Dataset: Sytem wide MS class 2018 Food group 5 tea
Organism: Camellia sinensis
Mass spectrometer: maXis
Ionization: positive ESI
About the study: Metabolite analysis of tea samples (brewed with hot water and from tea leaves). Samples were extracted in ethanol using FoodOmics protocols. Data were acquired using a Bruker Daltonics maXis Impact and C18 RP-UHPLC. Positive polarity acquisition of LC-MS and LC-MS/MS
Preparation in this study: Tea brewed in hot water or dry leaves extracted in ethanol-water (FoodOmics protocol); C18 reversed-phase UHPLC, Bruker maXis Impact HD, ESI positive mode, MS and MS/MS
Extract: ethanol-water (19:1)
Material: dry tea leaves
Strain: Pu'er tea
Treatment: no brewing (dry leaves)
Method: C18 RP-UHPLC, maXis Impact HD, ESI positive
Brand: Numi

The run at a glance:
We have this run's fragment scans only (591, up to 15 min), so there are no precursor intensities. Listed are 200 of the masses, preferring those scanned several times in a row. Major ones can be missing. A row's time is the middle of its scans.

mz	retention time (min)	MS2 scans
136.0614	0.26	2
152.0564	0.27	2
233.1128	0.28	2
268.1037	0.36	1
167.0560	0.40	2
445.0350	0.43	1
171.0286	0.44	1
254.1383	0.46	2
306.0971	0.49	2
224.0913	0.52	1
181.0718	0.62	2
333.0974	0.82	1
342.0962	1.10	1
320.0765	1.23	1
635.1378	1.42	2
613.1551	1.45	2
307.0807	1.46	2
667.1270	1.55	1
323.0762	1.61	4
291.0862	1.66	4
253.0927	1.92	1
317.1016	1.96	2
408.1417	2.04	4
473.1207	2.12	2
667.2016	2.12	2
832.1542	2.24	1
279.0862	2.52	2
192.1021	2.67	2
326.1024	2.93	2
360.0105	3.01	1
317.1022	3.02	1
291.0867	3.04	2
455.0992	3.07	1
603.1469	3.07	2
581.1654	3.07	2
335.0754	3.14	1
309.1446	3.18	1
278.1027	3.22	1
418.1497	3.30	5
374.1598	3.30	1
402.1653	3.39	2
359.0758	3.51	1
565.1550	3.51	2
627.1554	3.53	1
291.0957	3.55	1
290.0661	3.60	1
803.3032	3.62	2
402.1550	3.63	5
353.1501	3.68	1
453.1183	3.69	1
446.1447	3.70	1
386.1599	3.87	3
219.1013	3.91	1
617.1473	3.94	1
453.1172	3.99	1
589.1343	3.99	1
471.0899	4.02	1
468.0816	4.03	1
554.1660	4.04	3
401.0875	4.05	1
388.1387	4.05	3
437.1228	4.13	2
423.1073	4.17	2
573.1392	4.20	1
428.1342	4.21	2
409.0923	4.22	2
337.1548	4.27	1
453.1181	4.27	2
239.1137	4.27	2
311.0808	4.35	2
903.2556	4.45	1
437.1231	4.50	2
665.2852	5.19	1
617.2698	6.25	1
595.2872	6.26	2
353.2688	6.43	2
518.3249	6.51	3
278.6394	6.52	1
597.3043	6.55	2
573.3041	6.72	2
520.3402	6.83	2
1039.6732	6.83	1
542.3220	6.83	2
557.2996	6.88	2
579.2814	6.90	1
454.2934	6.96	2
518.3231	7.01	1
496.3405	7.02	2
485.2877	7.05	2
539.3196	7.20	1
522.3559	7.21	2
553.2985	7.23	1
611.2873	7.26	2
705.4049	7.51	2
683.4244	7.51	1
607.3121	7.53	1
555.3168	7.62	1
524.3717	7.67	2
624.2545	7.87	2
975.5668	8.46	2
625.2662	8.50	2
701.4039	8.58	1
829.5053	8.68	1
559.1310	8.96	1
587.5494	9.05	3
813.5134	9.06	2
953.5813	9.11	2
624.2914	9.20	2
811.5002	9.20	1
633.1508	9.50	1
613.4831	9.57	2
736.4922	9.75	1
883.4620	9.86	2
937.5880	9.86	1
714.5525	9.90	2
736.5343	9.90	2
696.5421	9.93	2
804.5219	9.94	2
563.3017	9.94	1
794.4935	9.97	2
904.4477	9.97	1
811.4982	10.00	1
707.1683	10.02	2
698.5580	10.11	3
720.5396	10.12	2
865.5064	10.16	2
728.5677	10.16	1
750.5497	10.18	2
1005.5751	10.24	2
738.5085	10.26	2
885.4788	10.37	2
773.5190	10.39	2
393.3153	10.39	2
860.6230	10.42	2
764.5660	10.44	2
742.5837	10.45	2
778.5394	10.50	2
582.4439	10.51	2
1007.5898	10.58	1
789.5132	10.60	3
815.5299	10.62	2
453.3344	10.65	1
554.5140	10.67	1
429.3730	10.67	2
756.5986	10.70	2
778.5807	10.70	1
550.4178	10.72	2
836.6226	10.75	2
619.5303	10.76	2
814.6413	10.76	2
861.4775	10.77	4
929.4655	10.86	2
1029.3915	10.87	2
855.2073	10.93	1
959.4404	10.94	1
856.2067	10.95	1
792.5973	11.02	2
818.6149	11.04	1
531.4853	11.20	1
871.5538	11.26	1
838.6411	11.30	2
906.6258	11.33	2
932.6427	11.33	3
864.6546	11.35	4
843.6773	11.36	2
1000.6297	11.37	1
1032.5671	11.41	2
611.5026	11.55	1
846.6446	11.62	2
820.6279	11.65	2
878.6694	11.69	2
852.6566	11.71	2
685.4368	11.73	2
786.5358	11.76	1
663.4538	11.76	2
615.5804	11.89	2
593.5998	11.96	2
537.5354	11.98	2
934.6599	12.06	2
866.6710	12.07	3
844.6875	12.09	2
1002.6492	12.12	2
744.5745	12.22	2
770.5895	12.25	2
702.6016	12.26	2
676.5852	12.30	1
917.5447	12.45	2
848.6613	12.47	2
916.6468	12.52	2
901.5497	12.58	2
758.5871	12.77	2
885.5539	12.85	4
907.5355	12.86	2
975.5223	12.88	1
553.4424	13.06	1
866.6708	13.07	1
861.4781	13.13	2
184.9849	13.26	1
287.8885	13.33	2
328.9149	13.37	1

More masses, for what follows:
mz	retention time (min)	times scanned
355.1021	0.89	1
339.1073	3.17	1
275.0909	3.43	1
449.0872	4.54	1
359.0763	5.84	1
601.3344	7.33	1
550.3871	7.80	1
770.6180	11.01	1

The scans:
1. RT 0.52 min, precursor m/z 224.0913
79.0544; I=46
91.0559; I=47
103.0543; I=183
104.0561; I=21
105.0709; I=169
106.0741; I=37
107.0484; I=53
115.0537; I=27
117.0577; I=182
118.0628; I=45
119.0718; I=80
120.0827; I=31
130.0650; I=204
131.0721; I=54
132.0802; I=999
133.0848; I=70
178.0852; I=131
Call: [M+H]+ of C11H13NO4; best candidate, uncertain: 2-(carboxymethylamino)-3-phenylpropanoic acid, O=C(O)CNC(Cc1ccccc1)C(=O)O. Likely class: Carboxylic acids and derivatives.
Candidates for C11H13NO4 [M+H]+, with the chance of each: 2-(carboxymethylamino)-3-phenylpropanoic acid, O=C(O)CNC(Cc1ccccc1)C(=O)O, p=0.61; other, p=0.39
Peak formulas, by exact mass: 178.0852 = C10H12NO2+; 132.0802 = C9H10N+; 130.0650 = C9H8N+; 117.0577 = C8H7N+•; 107.0484 = C7H7O+; 103.0543 = C8H7+; 79.0544 = C6H7+

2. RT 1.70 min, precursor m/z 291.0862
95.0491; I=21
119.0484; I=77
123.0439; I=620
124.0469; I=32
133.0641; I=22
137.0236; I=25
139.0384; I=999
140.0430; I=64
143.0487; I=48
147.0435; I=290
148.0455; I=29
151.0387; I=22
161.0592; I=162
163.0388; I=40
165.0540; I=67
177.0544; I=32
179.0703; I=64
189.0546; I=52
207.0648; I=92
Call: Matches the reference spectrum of epicatechin. Formula C15H14O6, ion [M+H]+, structure Oc1cc(O)c2c(c1)OC(c1ccc(O)c(O)c1)C(O)C2. Alternative with the same formula: 3`,4,4`,5,7-Pentahydroxyflavan (Oc1cc(O)c2c(c1)OC(c1ccc(O)c(O)c1)CC2O).
Peak formulas, by exact mass: 207.0648 = C11H11O4+; 189.0546 = C11H9O3+; 179.0703 = C10H11O3+; 177.0544 = C10H9O3+; 165.0540 = C9H9O3+; 163.0388 = C9H7O3+; 161.0592 = C10H9O2+; 151.0387 = C8H7O3+; 147.0435 = C9H7O2+; 143.0487 = C10H7O+; 139.0384 = C7H7O3+; 137.0236 = C7H5O3+; 133.0641 = C9H9O+; 123.0439 = C7H7O2+; 119.0484 = C8H7O+

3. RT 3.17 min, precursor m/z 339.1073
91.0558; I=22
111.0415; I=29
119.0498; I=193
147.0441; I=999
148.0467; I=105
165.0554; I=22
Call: Tentatively 4-P-Coumaroylquinic acid, O=C(C=Cc1ccc(O)cc1)OC1C(O)CC(O)(C(=O)O)CC1O or a related isomer (C16H18O8, [M+H]+).
Peak formulas, by exact mass: 147.0441 = C9H7O2+; 119.0498 = C8H7O+

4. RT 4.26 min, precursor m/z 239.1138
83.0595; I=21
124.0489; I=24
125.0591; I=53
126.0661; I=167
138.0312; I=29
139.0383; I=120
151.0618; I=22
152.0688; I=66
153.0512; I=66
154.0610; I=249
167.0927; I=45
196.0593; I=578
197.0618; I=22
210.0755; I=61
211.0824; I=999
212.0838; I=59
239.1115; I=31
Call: [M+H]+ of C10H14N4O3; best candidate, uncertain: 8-Ethoxycaffeine, CCOc1nc2c(c(=O)n(C)c(=O)n2C)n1C. Likely class: Imidazopyrimidines.
Candidates for C10H14N4O3 [M+H]+, with the chance of each: 8-Ethoxycaffeine, CCOc1nc2c(c(=O)n(C)c(=O)n2C)n1C, p=0.69; other, p=0.31
Peak formulas, by exact mass: 239.1115 = precursor; 211.0824 = C8H11N4O3+; 196.0593 = C7H8N4O3+•; 167.0927 = C7H11N4O+; 154.0610 = C6H8N3O2+; 139.0383 = C7H7O3+; 126.0661 = C5H8N3O+; 125.0591 = C7H9O2+

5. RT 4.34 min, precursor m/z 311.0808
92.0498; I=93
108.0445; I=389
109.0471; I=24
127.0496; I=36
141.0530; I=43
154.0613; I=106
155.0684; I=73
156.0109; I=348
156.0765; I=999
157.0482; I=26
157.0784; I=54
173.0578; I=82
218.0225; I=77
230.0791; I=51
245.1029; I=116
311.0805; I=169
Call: [M+H]+ of C12H14N4O4S, probably Sulfadimethoxine, COc1cc(NS(=O)(=O)c2ccc(N)cc2)nc(OC)n1. Likely class: Benzene and substituted derivatives.
Candidates for C12H14N4O4S [M+H]+, with the chance of each: Sulfadimethoxine, COc1cc(NS(=O)(=O)c2ccc(N)cc2)nc(OC)n1, p=0.79; sulphamoprine, COc1cc(OC)nc(NS(=O)(=O)c2ccc(N)cc2)n1, p=0.09; Sulfadoxine, COc1ncnc(NS(=O)(=O)c2ccc(N)cc2)c1OC, p=0.05; other, p=0.07
Peak formulas, by exact mass: 311.0805 = precursor; 245.1029 = C12H13N4O2+; 218.0225 = C6H8N3O4S+ (*S(=O)(=O)Nc1cc(OC)nc(OC)n1); 156.0765 = C6H10N3O2+ (*Nc1cc(OC)nc(OC)n1); 156.0109 = C6H6NO2S+ (*S(=O)(=O)c1ccc(N)cc1); 154.0613 = C6H8N3O2+ (*Nc1cc(OC)nc(OC)n1); 108.0445 = C6H6NO+; 92.0498 = C6H6N+ (*c1ccc(N)cc1)

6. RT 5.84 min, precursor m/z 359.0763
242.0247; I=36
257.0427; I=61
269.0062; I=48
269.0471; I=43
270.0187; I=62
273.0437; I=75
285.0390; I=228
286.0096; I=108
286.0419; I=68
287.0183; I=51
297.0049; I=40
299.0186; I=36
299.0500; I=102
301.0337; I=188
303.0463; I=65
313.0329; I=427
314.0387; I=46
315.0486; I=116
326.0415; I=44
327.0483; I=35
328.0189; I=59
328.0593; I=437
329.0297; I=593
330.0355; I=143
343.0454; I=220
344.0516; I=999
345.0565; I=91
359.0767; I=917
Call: Tentatively COc1cc2c(=O)oc3c(OC)c(OC)cc4c(=O)oc(c1OC)c2c34 or a related isomer (C18H14O8, [M+H]+).
Candidates for C18H14O8 [M+H]+, with the chance of each: COc1cc2c(=O)oc3c(OC)c(OC)cc4c(=O)oc(c1OC)c2c34, p=0.14; other, p=0.86
Peak formulas, by exact mass: 359.0767 = precursor; 344.0516 = C17H12O8+•; 343.0454 = C17H11O8+; 329.0297 = C16H9O8+; 315.0486 = C16H11O7+; 313.0329 = C16H9O7+; 301.0337 = C15H9O7+; 285.0390 = C15H9O6+; 257.0427 = C14H9O5+

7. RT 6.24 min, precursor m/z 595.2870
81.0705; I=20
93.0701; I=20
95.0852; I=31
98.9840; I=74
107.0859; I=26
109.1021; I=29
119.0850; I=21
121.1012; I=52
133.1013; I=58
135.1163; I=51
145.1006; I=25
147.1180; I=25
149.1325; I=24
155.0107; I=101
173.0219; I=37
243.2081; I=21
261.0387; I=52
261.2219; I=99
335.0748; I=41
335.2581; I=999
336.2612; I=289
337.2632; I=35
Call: Probably LPI 18:3, C27H47O12P, as [M+H]+.
Peak formulas, by exact mass: 335.2581 = C21H35O3+; 335.0748 = C9H20O11P+; 261.2219 = C18H29O+; 261.0387 = C13H9O6+; 155.0107 = C3H8O5P+; 135.1163 = C10H15+; 133.1013 = C10H13+; 121.1012 = C9H13+; 98.9840 = H4O4P+

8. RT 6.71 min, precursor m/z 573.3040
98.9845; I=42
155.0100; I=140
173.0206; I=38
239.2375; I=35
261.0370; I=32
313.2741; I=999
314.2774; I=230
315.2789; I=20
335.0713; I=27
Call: Probably LPI 16:0, C25H49O12P, as [M+H]+.
Peak formulas, by exact mass: 313.2741 = C19H37O3+; 155.0100 = C3H8O5P+; 98.9845 = H4O4P+

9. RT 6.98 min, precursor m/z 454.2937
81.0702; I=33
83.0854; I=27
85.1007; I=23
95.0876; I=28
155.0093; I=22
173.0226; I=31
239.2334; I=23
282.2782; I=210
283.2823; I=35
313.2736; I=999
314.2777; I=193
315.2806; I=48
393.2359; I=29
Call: Lipid: LPE 16:0 (C21H44NO7P, [M+H]+). Branching and the place of the chain on the backbone are not determined.
Peak formulas, by exact mass: 313.2736 = C19H37O3+; 282.2782 = C18H36NO+

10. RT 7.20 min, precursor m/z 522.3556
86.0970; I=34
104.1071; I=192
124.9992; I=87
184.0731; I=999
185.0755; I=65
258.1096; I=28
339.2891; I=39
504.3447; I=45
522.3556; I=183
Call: lysophosphatidylcholine; LPC 18:1; C26H52NO7P; [M+H]+. The chain is known only by its carbons and double bonds.
Peak formulas, by exact mass: 522.3556 = precursor; 504.3447 = C26H51NO6P+; 184.0731 = C5H15NO4P+; 124.9992 = C2H6O4P+; 104.1071 = C5H14NO+

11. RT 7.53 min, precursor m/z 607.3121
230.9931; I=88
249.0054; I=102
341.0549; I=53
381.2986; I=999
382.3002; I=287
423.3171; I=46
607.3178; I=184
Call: Probably SQMG 18:0, C27H52O11S, as [M+Na]+.
Peak formulas, by exact mass: 607.3178 = precursor; 341.0549 = C11H17O10S+; 249.0054 = C8H9O7S+

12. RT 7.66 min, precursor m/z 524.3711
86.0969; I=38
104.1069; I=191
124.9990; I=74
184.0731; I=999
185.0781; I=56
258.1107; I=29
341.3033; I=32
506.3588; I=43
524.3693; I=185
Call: Lipid: LPC 18:0 (C26H54NO7P, [M+H]+). The spectrum gives chain length, not branching or attachment site.
Peak formulas, by exact mass: 524.3693 = precursor; 506.3588 = C26H53NO6P+; 184.0731 = C5H15NO4P+; 124.9990 = C2H6O4P+; 104.1069 = C5H14NO+

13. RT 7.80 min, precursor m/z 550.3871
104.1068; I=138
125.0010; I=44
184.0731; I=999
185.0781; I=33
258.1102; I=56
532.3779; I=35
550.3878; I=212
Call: LPC 20:1, C28H56NO7P, [M+H]+; lysophosphatidylcholine by its class-specific fragments.
Peak formulas, by exact mass: 550.3878 = precursor; 258.1102 = C8H21NO6P+; 184.0731 = C5H15NO4P+; 104.1068 = C5H14NO+

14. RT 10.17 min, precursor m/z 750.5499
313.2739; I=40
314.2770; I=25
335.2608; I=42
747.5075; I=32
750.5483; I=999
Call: Probably HexCer 35:2;O3, C41H77NO9, as [M+Na]+. Another ion of the same compound would help confirm this.
Peak formulas, by exact mass: 750.5483 = precursor; 335.2608 = C24H33N+•; 313.2739 = C19H37O3+

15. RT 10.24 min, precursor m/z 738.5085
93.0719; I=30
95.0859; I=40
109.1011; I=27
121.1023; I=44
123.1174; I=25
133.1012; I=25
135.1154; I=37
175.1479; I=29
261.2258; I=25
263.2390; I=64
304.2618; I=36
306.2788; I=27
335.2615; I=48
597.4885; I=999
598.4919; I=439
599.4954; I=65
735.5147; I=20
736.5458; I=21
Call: Level 3: PE 36:5 | C41H72NO8P | [M+H]+. Only the total of carbons and double bonds is known.
Peak formulas, by exact mass: 597.4885 = C39H65O4+

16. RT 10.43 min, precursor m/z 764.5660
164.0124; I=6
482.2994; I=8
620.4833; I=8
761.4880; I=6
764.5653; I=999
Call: Lipid HexCer 36:2;O3 (C42H79NO9, [M+Na]+); chains and positions are not fixed. Another ion of the same compound would help confirm this.
Peak formulas, by exact mass: 764.5653 = precursor; 620.4833 = C35H67NNaO6+

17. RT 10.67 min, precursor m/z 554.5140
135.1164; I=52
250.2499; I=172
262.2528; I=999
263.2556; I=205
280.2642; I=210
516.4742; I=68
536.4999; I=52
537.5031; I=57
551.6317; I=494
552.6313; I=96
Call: Tentatively the lipid Cer 34:1;O3 (C34H67NO4, [M+H]+).
Peak formulas, by exact mass: 536.4999 = C34H66NO3+; 280.2642 = C18H34NO+; 262.2528 = C18H32N+; 135.1164 = C10H15+

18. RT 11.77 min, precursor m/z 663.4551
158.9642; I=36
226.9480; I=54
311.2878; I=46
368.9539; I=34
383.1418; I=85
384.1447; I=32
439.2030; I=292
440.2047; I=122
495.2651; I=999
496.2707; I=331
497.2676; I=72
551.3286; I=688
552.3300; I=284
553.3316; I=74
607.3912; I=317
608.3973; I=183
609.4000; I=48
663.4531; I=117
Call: C42H63O4P, seen as [M+H]+. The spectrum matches Tris(2,4-di-tert-butylphenyl)phosphate, CC(C)(C)c1ccc(OP(=O)(Oc2ccc(C(C)(C)C)cc2C(C)(C)C)Oc2ccc(C(C)(C)C)cc2C(C)(C)C)c(C(C)(C)C)c1 (MSI level 2). Regioisomers cannot be ruled out by MS2. Belongs to Organic phosphoric acids and derivatives.
Peak formulas, by exact mass: 663.4531 = precursor; 608.3973 = C38H57O4P+•; 607.3912 = C38H56O4P+; 551.3286 = C34H48O4P+; 495.2651 = C30H40O4P+; 439.2030 = C26H32O4P+; 383.1418 = C22H24O4P+

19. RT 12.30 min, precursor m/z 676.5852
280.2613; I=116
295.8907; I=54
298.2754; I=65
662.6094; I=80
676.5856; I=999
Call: Tentatively the lipid Cer 40:1;O4 (C40H79NO5, [M+Na]+).
Peak formulas, by exact mass: 676.5856 = precursor; 298.2754 = C18H36NO2+

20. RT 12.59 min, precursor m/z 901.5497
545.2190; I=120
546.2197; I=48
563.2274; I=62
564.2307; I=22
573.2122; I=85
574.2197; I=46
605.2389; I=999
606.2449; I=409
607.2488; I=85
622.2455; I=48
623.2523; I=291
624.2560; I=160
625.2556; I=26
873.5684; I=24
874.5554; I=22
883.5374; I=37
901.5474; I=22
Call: Tentatively C=Cc1c(C)c2cc3nc(c4c5[nH]c(cc6nc(cc1[nH]2)C(C=O)=C6CC)c(C)c5C(=O)C4(O)C(=O)OC)C(CCC(=O)OCC=C(C)CCCC(C)CCCC(C)CCCC(C)C)C3C or a related isomer (C55H72N4O7, [M+H]+). Likely class: Tetrapyrroles and derivatives.
Peak formulas, by exact mass: 901.5474 = precursor; 624.2560 = C35H36N4O7+•; 623.2523 = C35H35N4O7+; 605.2389 = C35H33N4O6+; 574.2197 = C36H32NO6+; 573.2122 = C34H29N4O5+; 563.2274 = C33H31N4O5+; 545.2190 = C33H29N4O4+

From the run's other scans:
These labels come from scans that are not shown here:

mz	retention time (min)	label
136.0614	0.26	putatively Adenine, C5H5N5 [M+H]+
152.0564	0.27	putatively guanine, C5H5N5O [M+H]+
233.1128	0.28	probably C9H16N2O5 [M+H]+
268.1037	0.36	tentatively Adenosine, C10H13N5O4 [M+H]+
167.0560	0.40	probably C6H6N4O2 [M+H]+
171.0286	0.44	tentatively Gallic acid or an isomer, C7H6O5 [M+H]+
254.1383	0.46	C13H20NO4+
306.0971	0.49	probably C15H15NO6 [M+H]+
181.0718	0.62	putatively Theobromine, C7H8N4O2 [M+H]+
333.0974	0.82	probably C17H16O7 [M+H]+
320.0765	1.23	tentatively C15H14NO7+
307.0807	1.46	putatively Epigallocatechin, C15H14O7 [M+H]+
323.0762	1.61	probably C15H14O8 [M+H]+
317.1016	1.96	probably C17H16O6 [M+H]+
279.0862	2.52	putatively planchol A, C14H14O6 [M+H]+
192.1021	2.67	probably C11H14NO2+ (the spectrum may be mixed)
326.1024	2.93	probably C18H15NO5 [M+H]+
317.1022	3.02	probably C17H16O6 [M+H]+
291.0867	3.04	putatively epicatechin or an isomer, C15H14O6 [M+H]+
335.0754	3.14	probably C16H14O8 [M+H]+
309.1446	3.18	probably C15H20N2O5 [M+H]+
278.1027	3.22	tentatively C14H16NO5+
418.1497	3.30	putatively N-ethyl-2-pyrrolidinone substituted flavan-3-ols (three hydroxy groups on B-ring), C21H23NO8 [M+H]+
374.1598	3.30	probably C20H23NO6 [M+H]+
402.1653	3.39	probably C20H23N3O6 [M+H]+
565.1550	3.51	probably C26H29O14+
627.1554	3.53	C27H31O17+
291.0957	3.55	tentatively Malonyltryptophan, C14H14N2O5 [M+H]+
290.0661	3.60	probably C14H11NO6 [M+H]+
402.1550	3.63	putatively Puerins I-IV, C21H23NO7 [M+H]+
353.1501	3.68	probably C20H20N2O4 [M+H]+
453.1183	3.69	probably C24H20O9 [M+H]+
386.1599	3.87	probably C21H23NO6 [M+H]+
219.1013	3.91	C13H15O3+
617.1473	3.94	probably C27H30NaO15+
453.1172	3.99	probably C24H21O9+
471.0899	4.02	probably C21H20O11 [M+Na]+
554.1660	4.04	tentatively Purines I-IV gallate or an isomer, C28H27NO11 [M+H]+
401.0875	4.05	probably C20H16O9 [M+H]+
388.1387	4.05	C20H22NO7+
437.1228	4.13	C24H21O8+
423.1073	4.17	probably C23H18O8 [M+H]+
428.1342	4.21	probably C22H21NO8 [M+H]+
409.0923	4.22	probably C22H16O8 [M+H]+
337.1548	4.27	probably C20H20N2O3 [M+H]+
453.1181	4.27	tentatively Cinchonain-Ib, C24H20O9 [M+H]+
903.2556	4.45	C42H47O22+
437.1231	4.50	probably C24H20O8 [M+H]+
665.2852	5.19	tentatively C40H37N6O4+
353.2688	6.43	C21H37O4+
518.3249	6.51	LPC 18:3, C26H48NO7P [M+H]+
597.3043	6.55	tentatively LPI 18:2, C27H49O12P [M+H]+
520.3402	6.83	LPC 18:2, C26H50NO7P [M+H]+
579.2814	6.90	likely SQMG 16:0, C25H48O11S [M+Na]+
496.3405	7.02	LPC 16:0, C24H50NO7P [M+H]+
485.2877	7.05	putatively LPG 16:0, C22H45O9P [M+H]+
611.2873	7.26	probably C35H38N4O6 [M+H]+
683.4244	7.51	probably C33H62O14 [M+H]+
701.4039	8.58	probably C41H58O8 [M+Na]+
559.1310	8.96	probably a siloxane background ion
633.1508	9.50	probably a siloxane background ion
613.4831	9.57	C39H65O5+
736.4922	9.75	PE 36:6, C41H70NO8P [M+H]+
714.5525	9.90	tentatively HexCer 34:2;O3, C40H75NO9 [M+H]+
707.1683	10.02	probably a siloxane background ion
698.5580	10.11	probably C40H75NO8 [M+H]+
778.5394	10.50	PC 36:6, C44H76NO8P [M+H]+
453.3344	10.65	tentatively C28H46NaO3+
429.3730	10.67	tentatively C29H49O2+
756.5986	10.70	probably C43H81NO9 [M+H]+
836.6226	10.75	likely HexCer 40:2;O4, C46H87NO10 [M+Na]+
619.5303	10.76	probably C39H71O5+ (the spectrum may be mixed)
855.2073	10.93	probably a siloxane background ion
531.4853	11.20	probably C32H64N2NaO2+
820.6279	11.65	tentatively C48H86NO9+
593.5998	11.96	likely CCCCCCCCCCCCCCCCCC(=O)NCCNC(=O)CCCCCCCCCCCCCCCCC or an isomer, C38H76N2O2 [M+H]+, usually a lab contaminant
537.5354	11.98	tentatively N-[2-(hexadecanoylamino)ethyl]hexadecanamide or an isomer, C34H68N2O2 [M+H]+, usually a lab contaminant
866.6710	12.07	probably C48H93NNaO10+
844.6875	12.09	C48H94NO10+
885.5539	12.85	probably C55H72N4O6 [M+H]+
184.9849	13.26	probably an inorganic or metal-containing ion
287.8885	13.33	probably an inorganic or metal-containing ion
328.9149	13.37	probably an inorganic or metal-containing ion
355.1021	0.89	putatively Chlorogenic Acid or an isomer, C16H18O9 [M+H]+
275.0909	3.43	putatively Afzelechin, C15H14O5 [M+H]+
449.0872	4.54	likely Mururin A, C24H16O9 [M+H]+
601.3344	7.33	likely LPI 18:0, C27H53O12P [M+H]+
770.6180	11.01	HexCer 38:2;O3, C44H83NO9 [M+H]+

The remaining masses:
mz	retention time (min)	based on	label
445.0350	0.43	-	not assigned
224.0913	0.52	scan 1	tentatively 2-(carboxymethylamino)-3-phenylpropanoic acid, C11H13NO4 [M+H]+
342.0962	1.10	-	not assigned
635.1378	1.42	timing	probably [2M+Na]+ of the molecule that gives 307.0807 (putatively Epigallocatechin)
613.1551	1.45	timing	probably [2M+H]+ of the molecule that gives 307.0807 (putatively Epigallocatechin)
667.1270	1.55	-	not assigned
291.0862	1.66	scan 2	putatively epicatechin or an isomer, C15H14O6 [M+H]+
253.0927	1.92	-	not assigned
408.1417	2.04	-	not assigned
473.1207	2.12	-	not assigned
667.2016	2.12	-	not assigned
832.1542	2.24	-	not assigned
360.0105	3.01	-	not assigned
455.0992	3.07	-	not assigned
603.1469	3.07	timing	probably [2M+Na]+ of the molecule that gives 291.0867 (putatively epicatechin or an isomer)
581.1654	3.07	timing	probably [2M+H]+ of the molecule that gives 291.0867 (putatively epicatechin or an isomer)
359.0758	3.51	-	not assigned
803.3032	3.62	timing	probably [2M+H]+ of the molecule that gives 402.1550 (putatively Puerins I-IV)
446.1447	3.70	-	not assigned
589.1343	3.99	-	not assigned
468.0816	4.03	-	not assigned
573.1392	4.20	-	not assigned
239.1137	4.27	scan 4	tentatively 8-Ethoxycaffeine, C10H14N4O3 [M+H]+
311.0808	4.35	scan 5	likely Sulfadimethoxine, C12H14N4O4S [M+H]+, often an added standard
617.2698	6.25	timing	probably [M+Na]+ of the molecule that gives 595.2872 (likely LPI 18:3)
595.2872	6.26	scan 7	likely LPI 18:3, C27H47O12P [M+H]+
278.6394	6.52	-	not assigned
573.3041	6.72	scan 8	likely LPI 16:0, C25H49O12P [M+H]+
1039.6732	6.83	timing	probably [2M+H]+ of the molecule that gives 520.3402 (LPC 18:2)
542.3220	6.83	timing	probably [M+Na]+ of the molecule that gives 520.3402 (LPC 18:2)
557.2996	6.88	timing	probably [M+H]+ of the molecule that gives 579.2814 (likely SQMG 16:0)
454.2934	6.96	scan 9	LPE 16:0, C21H44NO7P [M+H]+
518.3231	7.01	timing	probably [M+Na]+ of the molecule that gives 496.3405 (LPC 16:0)
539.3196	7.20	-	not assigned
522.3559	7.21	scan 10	LPC 18:1, C26H52NO7P [M+H]+
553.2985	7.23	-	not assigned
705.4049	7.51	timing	probably [M+Na]+ of the molecule that gives 683.4244 (C33H62O14)
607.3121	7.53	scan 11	likely SQMG 18:0, C27H52O11S [M+Na]+
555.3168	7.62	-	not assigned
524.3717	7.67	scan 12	LPC 18:0, C26H54NO7P [M+H]+
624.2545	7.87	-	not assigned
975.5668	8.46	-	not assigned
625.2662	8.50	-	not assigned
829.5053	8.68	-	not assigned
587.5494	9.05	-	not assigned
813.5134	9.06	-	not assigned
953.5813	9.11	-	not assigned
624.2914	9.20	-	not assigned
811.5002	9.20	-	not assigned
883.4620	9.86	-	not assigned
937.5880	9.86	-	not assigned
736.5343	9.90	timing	probably [M+Na]+ of the molecule that gives 714.5525 (tentatively HexCer 34:2;O3)
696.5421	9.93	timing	probably [M+H-H2O]+ of the molecule that gives 714.5525 (tentatively HexCer 34:2;O3)
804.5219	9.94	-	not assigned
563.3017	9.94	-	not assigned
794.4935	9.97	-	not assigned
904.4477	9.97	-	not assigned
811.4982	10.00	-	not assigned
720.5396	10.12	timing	probably [M+Na]+ of the molecule that gives 698.5580 (C40H75NO8)
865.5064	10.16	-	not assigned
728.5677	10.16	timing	probably [M+H]+ of the molecule that gives 750.5497 (likely HexCer 35:2;O3)
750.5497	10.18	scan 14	likely HexCer 35:2;O3, C41H77NO9 [M+Na]+
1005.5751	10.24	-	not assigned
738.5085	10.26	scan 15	PE 36:5, C41H72NO8P [M+H]+
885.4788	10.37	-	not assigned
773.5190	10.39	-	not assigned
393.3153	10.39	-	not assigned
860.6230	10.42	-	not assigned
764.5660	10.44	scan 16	likely HexCer 36:2;O3, C42H79NO9 [M+Na]+
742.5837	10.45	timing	probably [M+H]+ of the molecule that gives 764.5660 (likely HexCer 36:2;O3)
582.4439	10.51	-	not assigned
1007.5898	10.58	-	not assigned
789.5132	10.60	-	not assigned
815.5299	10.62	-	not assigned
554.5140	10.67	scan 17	tentatively Cer 34:1;O3, C34H67NO4 [M+H]+
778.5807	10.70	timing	probably [M+Na]+ of the molecule that gives 756.5986 (C43H81NO9)
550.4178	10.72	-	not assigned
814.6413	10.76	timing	probably [M+H]+ of the molecule that gives 836.6226 (likely HexCer 40:2;O4)
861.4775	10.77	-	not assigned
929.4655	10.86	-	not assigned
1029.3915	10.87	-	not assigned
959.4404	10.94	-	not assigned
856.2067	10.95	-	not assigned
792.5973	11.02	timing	probably [M+Na]+ of the molecule that gives 770.6180 (HexCer 38:2;O3)
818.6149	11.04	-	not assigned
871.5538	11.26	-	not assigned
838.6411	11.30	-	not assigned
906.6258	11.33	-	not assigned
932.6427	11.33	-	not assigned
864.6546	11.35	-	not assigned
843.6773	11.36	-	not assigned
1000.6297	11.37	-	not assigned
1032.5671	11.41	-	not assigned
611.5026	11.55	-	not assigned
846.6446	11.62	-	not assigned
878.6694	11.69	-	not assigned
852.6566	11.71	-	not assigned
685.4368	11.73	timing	probably [M+Na]+ of the molecule that gives 663.4538 (putatively Tris(2,4-di-tert-butylphenyl)phosphate), usually a lab contaminant
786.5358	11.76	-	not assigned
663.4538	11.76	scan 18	putatively Tris(2,4-di-tert-butylphenyl)phosphate, C42H63O4P [M+H]+, usually a lab contaminant
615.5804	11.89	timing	probably [M+Na]+ of the molecule that gives 593.5998 (C38H76N2O2), usually a lab contaminant
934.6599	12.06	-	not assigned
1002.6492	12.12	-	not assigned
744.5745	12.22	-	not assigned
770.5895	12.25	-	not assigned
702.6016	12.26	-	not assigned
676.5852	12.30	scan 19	tentatively Cer 40:1;O4, C40H79NO5 [M+Na]+
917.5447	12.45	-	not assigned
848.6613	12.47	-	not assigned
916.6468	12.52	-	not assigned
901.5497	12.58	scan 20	tentatively C=Cc1c(C)c2cc3nc(c4c5[nH]c(cc6nc(cc1[nH]2)C(C=O)=C6CC)c(C)c5C(=O)C4(O)C(=O)OC)C(CCC(=O)OCC=C(C)CCCC(C)CCCC(C)CCCC(C)C)C3C or an isomer, C55H72N4O7 [M+H]+
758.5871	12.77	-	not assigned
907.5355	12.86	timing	probably [M+Na]+ of the molecule that gives 885.5539 (C55H72N4O6)
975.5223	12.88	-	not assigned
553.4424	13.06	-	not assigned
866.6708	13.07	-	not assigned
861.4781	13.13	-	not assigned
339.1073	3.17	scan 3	tentatively 4-P-Coumaroylquinic acid or an isomer, C16H18O8 [M+H]+
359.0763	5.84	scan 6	tentatively COc1cc2c(=O)oc3c(OC)c(OC)cc4c(=O)oc(c1OC)c2c34 or an isomer, C18H14O8 [M+H]+
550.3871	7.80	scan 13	LPC 20:1, C28H56NO7P [M+H]+

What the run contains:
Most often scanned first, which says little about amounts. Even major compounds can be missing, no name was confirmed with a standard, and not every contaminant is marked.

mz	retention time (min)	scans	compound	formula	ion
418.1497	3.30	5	putatively N-ethyl-2-pyrrolidinone substituted flavan-3-ols (three hydroxy groups on B-ring)	C21H23NO8	[M+H]+
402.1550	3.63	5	putatively Puerins I-IV	C21H23NO7	[M+H]+
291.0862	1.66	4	putatively epicatechin or an isomer	C15H14O6	[M+H]+
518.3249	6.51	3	LPC 18:3	C26H48NO7P	[M+H]+
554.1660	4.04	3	tentatively Purines I-IV gallate or an isomer	C28H27NO11	[M+H]+
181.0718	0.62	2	putatively Theobromine	C7H8N4O2	[M+H]+
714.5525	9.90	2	tentatively HexCer 34:2;O3	C40H75NO9	[M+H]+
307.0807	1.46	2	putatively Epigallocatechin	C15H14O7	[M+H]+
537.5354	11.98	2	tentatively N-[2-(hexadecanoylamino)ethyl]hexadecanamide or an isomer, usually a lab contaminant	C34H68N2O2	[M+H]+
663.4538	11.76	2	putatively Tris(2,4-di-tert-butylphenyl)phosphate, usually a lab contaminant	C42H63O4P	[M+H]+
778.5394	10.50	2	PC 36:6	C44H76NO8P	[M+H]+
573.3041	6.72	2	likely LPI 16:0	C25H49O12P	[M+H]+
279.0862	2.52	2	putatively planchol A	C14H14O6	[M+H]+
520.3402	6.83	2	LPC 18:2	C26H50NO7P	[M+H]+
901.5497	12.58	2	tentatively C=Cc1c(C)c2cc3nc(c4c5[nH]c(cc6nc(cc1[nH]2)C(C=O)=C6CC)c(C)c5C(=O)C4(O)C(=O)OC)C(CCC(=O)OCC=C(C)CCCC(C)CCCC(C)CCCC(C)C)C3C or an isomer	C55H72N4O7	[M+H]+
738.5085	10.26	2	PE 36:5	C41H72NO8P	[M+H]+
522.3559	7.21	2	LPC 18:1	C26H52NO7P	[M+H]+
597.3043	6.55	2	tentatively LPI 18:2	C27H49O12P	[M+H]+
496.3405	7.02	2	LPC 16:0	C24H50NO7P	[M+H]+
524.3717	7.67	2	LPC 18:0	C26H54NO7P	[M+H]+
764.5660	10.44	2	likely HexCer 36:2;O3	C42H79NO9	[M+Na]+
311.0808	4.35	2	likely Sulfadimethoxine, often an added standard	C12H14N4O4S	[M+H]+
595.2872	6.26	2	likely LPI 18:3	C27H47O12P	[M+H]+
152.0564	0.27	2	putatively guanine	C5H5N5O	[M+H]+
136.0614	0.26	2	putatively Adenine	C5H5N5	[M+H]+
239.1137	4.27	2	tentatively 8-Ethoxycaffeine	C10H14N4O3	[M+H]+
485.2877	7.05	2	putatively LPG 16:0	C22H45O9P	[M+H]+
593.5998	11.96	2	likely CCCCCCCCCCCCCCCCCC(=O)NCCNC(=O)CCCCCCCCCCCCCCCCC or an isomer, usually a lab contaminant	C38H76N2O2	[M+H]+
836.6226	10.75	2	likely HexCer 40:2;O4	C46H87NO10	[M+Na]+
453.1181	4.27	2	tentatively Cinchonain-Ib	C24H20O9	[M+H]+
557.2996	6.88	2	likely SQMG 16:0	C25H48O11S	probably [M+H]+
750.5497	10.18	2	likely HexCer 35:2;O3	C41H77NO9	[M+Na]+
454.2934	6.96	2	LPE 16:0	C21H44NO7P	[M+H]+
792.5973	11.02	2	HexCer 38:2;O3	C44H83NO9	probably [M+Na]+
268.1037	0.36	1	tentatively Adenosine	C10H13N5O4	[M+H]+
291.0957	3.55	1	tentatively Malonyltryptophan	C14H14N2O5	[M+H]+
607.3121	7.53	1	likely SQMG 18:0	C27H52O11S	[M+Na]+
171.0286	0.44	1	tentatively Gallic acid or an isomer	C7H6O5	[M+H]+
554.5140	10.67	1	tentatively Cer 34:1;O3	C34H67NO4	[M+H]+
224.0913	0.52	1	tentatively 2-(carboxymethylamino)-3-phenylpropanoic acid	C11H13NO4	[M+H]+
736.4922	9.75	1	PE 36:6	C41H70NO8P	[M+H]+
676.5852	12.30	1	tentatively Cer 40:1;O4	C40H79NO5	[M+Na]+
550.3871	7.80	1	LPC 20:1	C28H56NO7P	[M+H]+
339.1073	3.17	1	tentatively 4-P-Coumaroylquinic acid or an isomer	C16H18O8	[M+H]+
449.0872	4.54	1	likely Mururin A	C24H16O9	[M+H]+
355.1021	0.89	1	putatively Chlorogenic Acid or an isomer	C16H18O9	[M+H]+
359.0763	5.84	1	tentatively COc1cc2c(=O)oc3c(OC)c(OC)cc4c(=O)oc(c1OC)c2c34 or an isomer	C18H14O8	[M+H]+
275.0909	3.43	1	putatively Afzelechin	C15H14O5	[M+H]+
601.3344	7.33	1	likely LPI 18:0	C27H53O12P	[M+H]+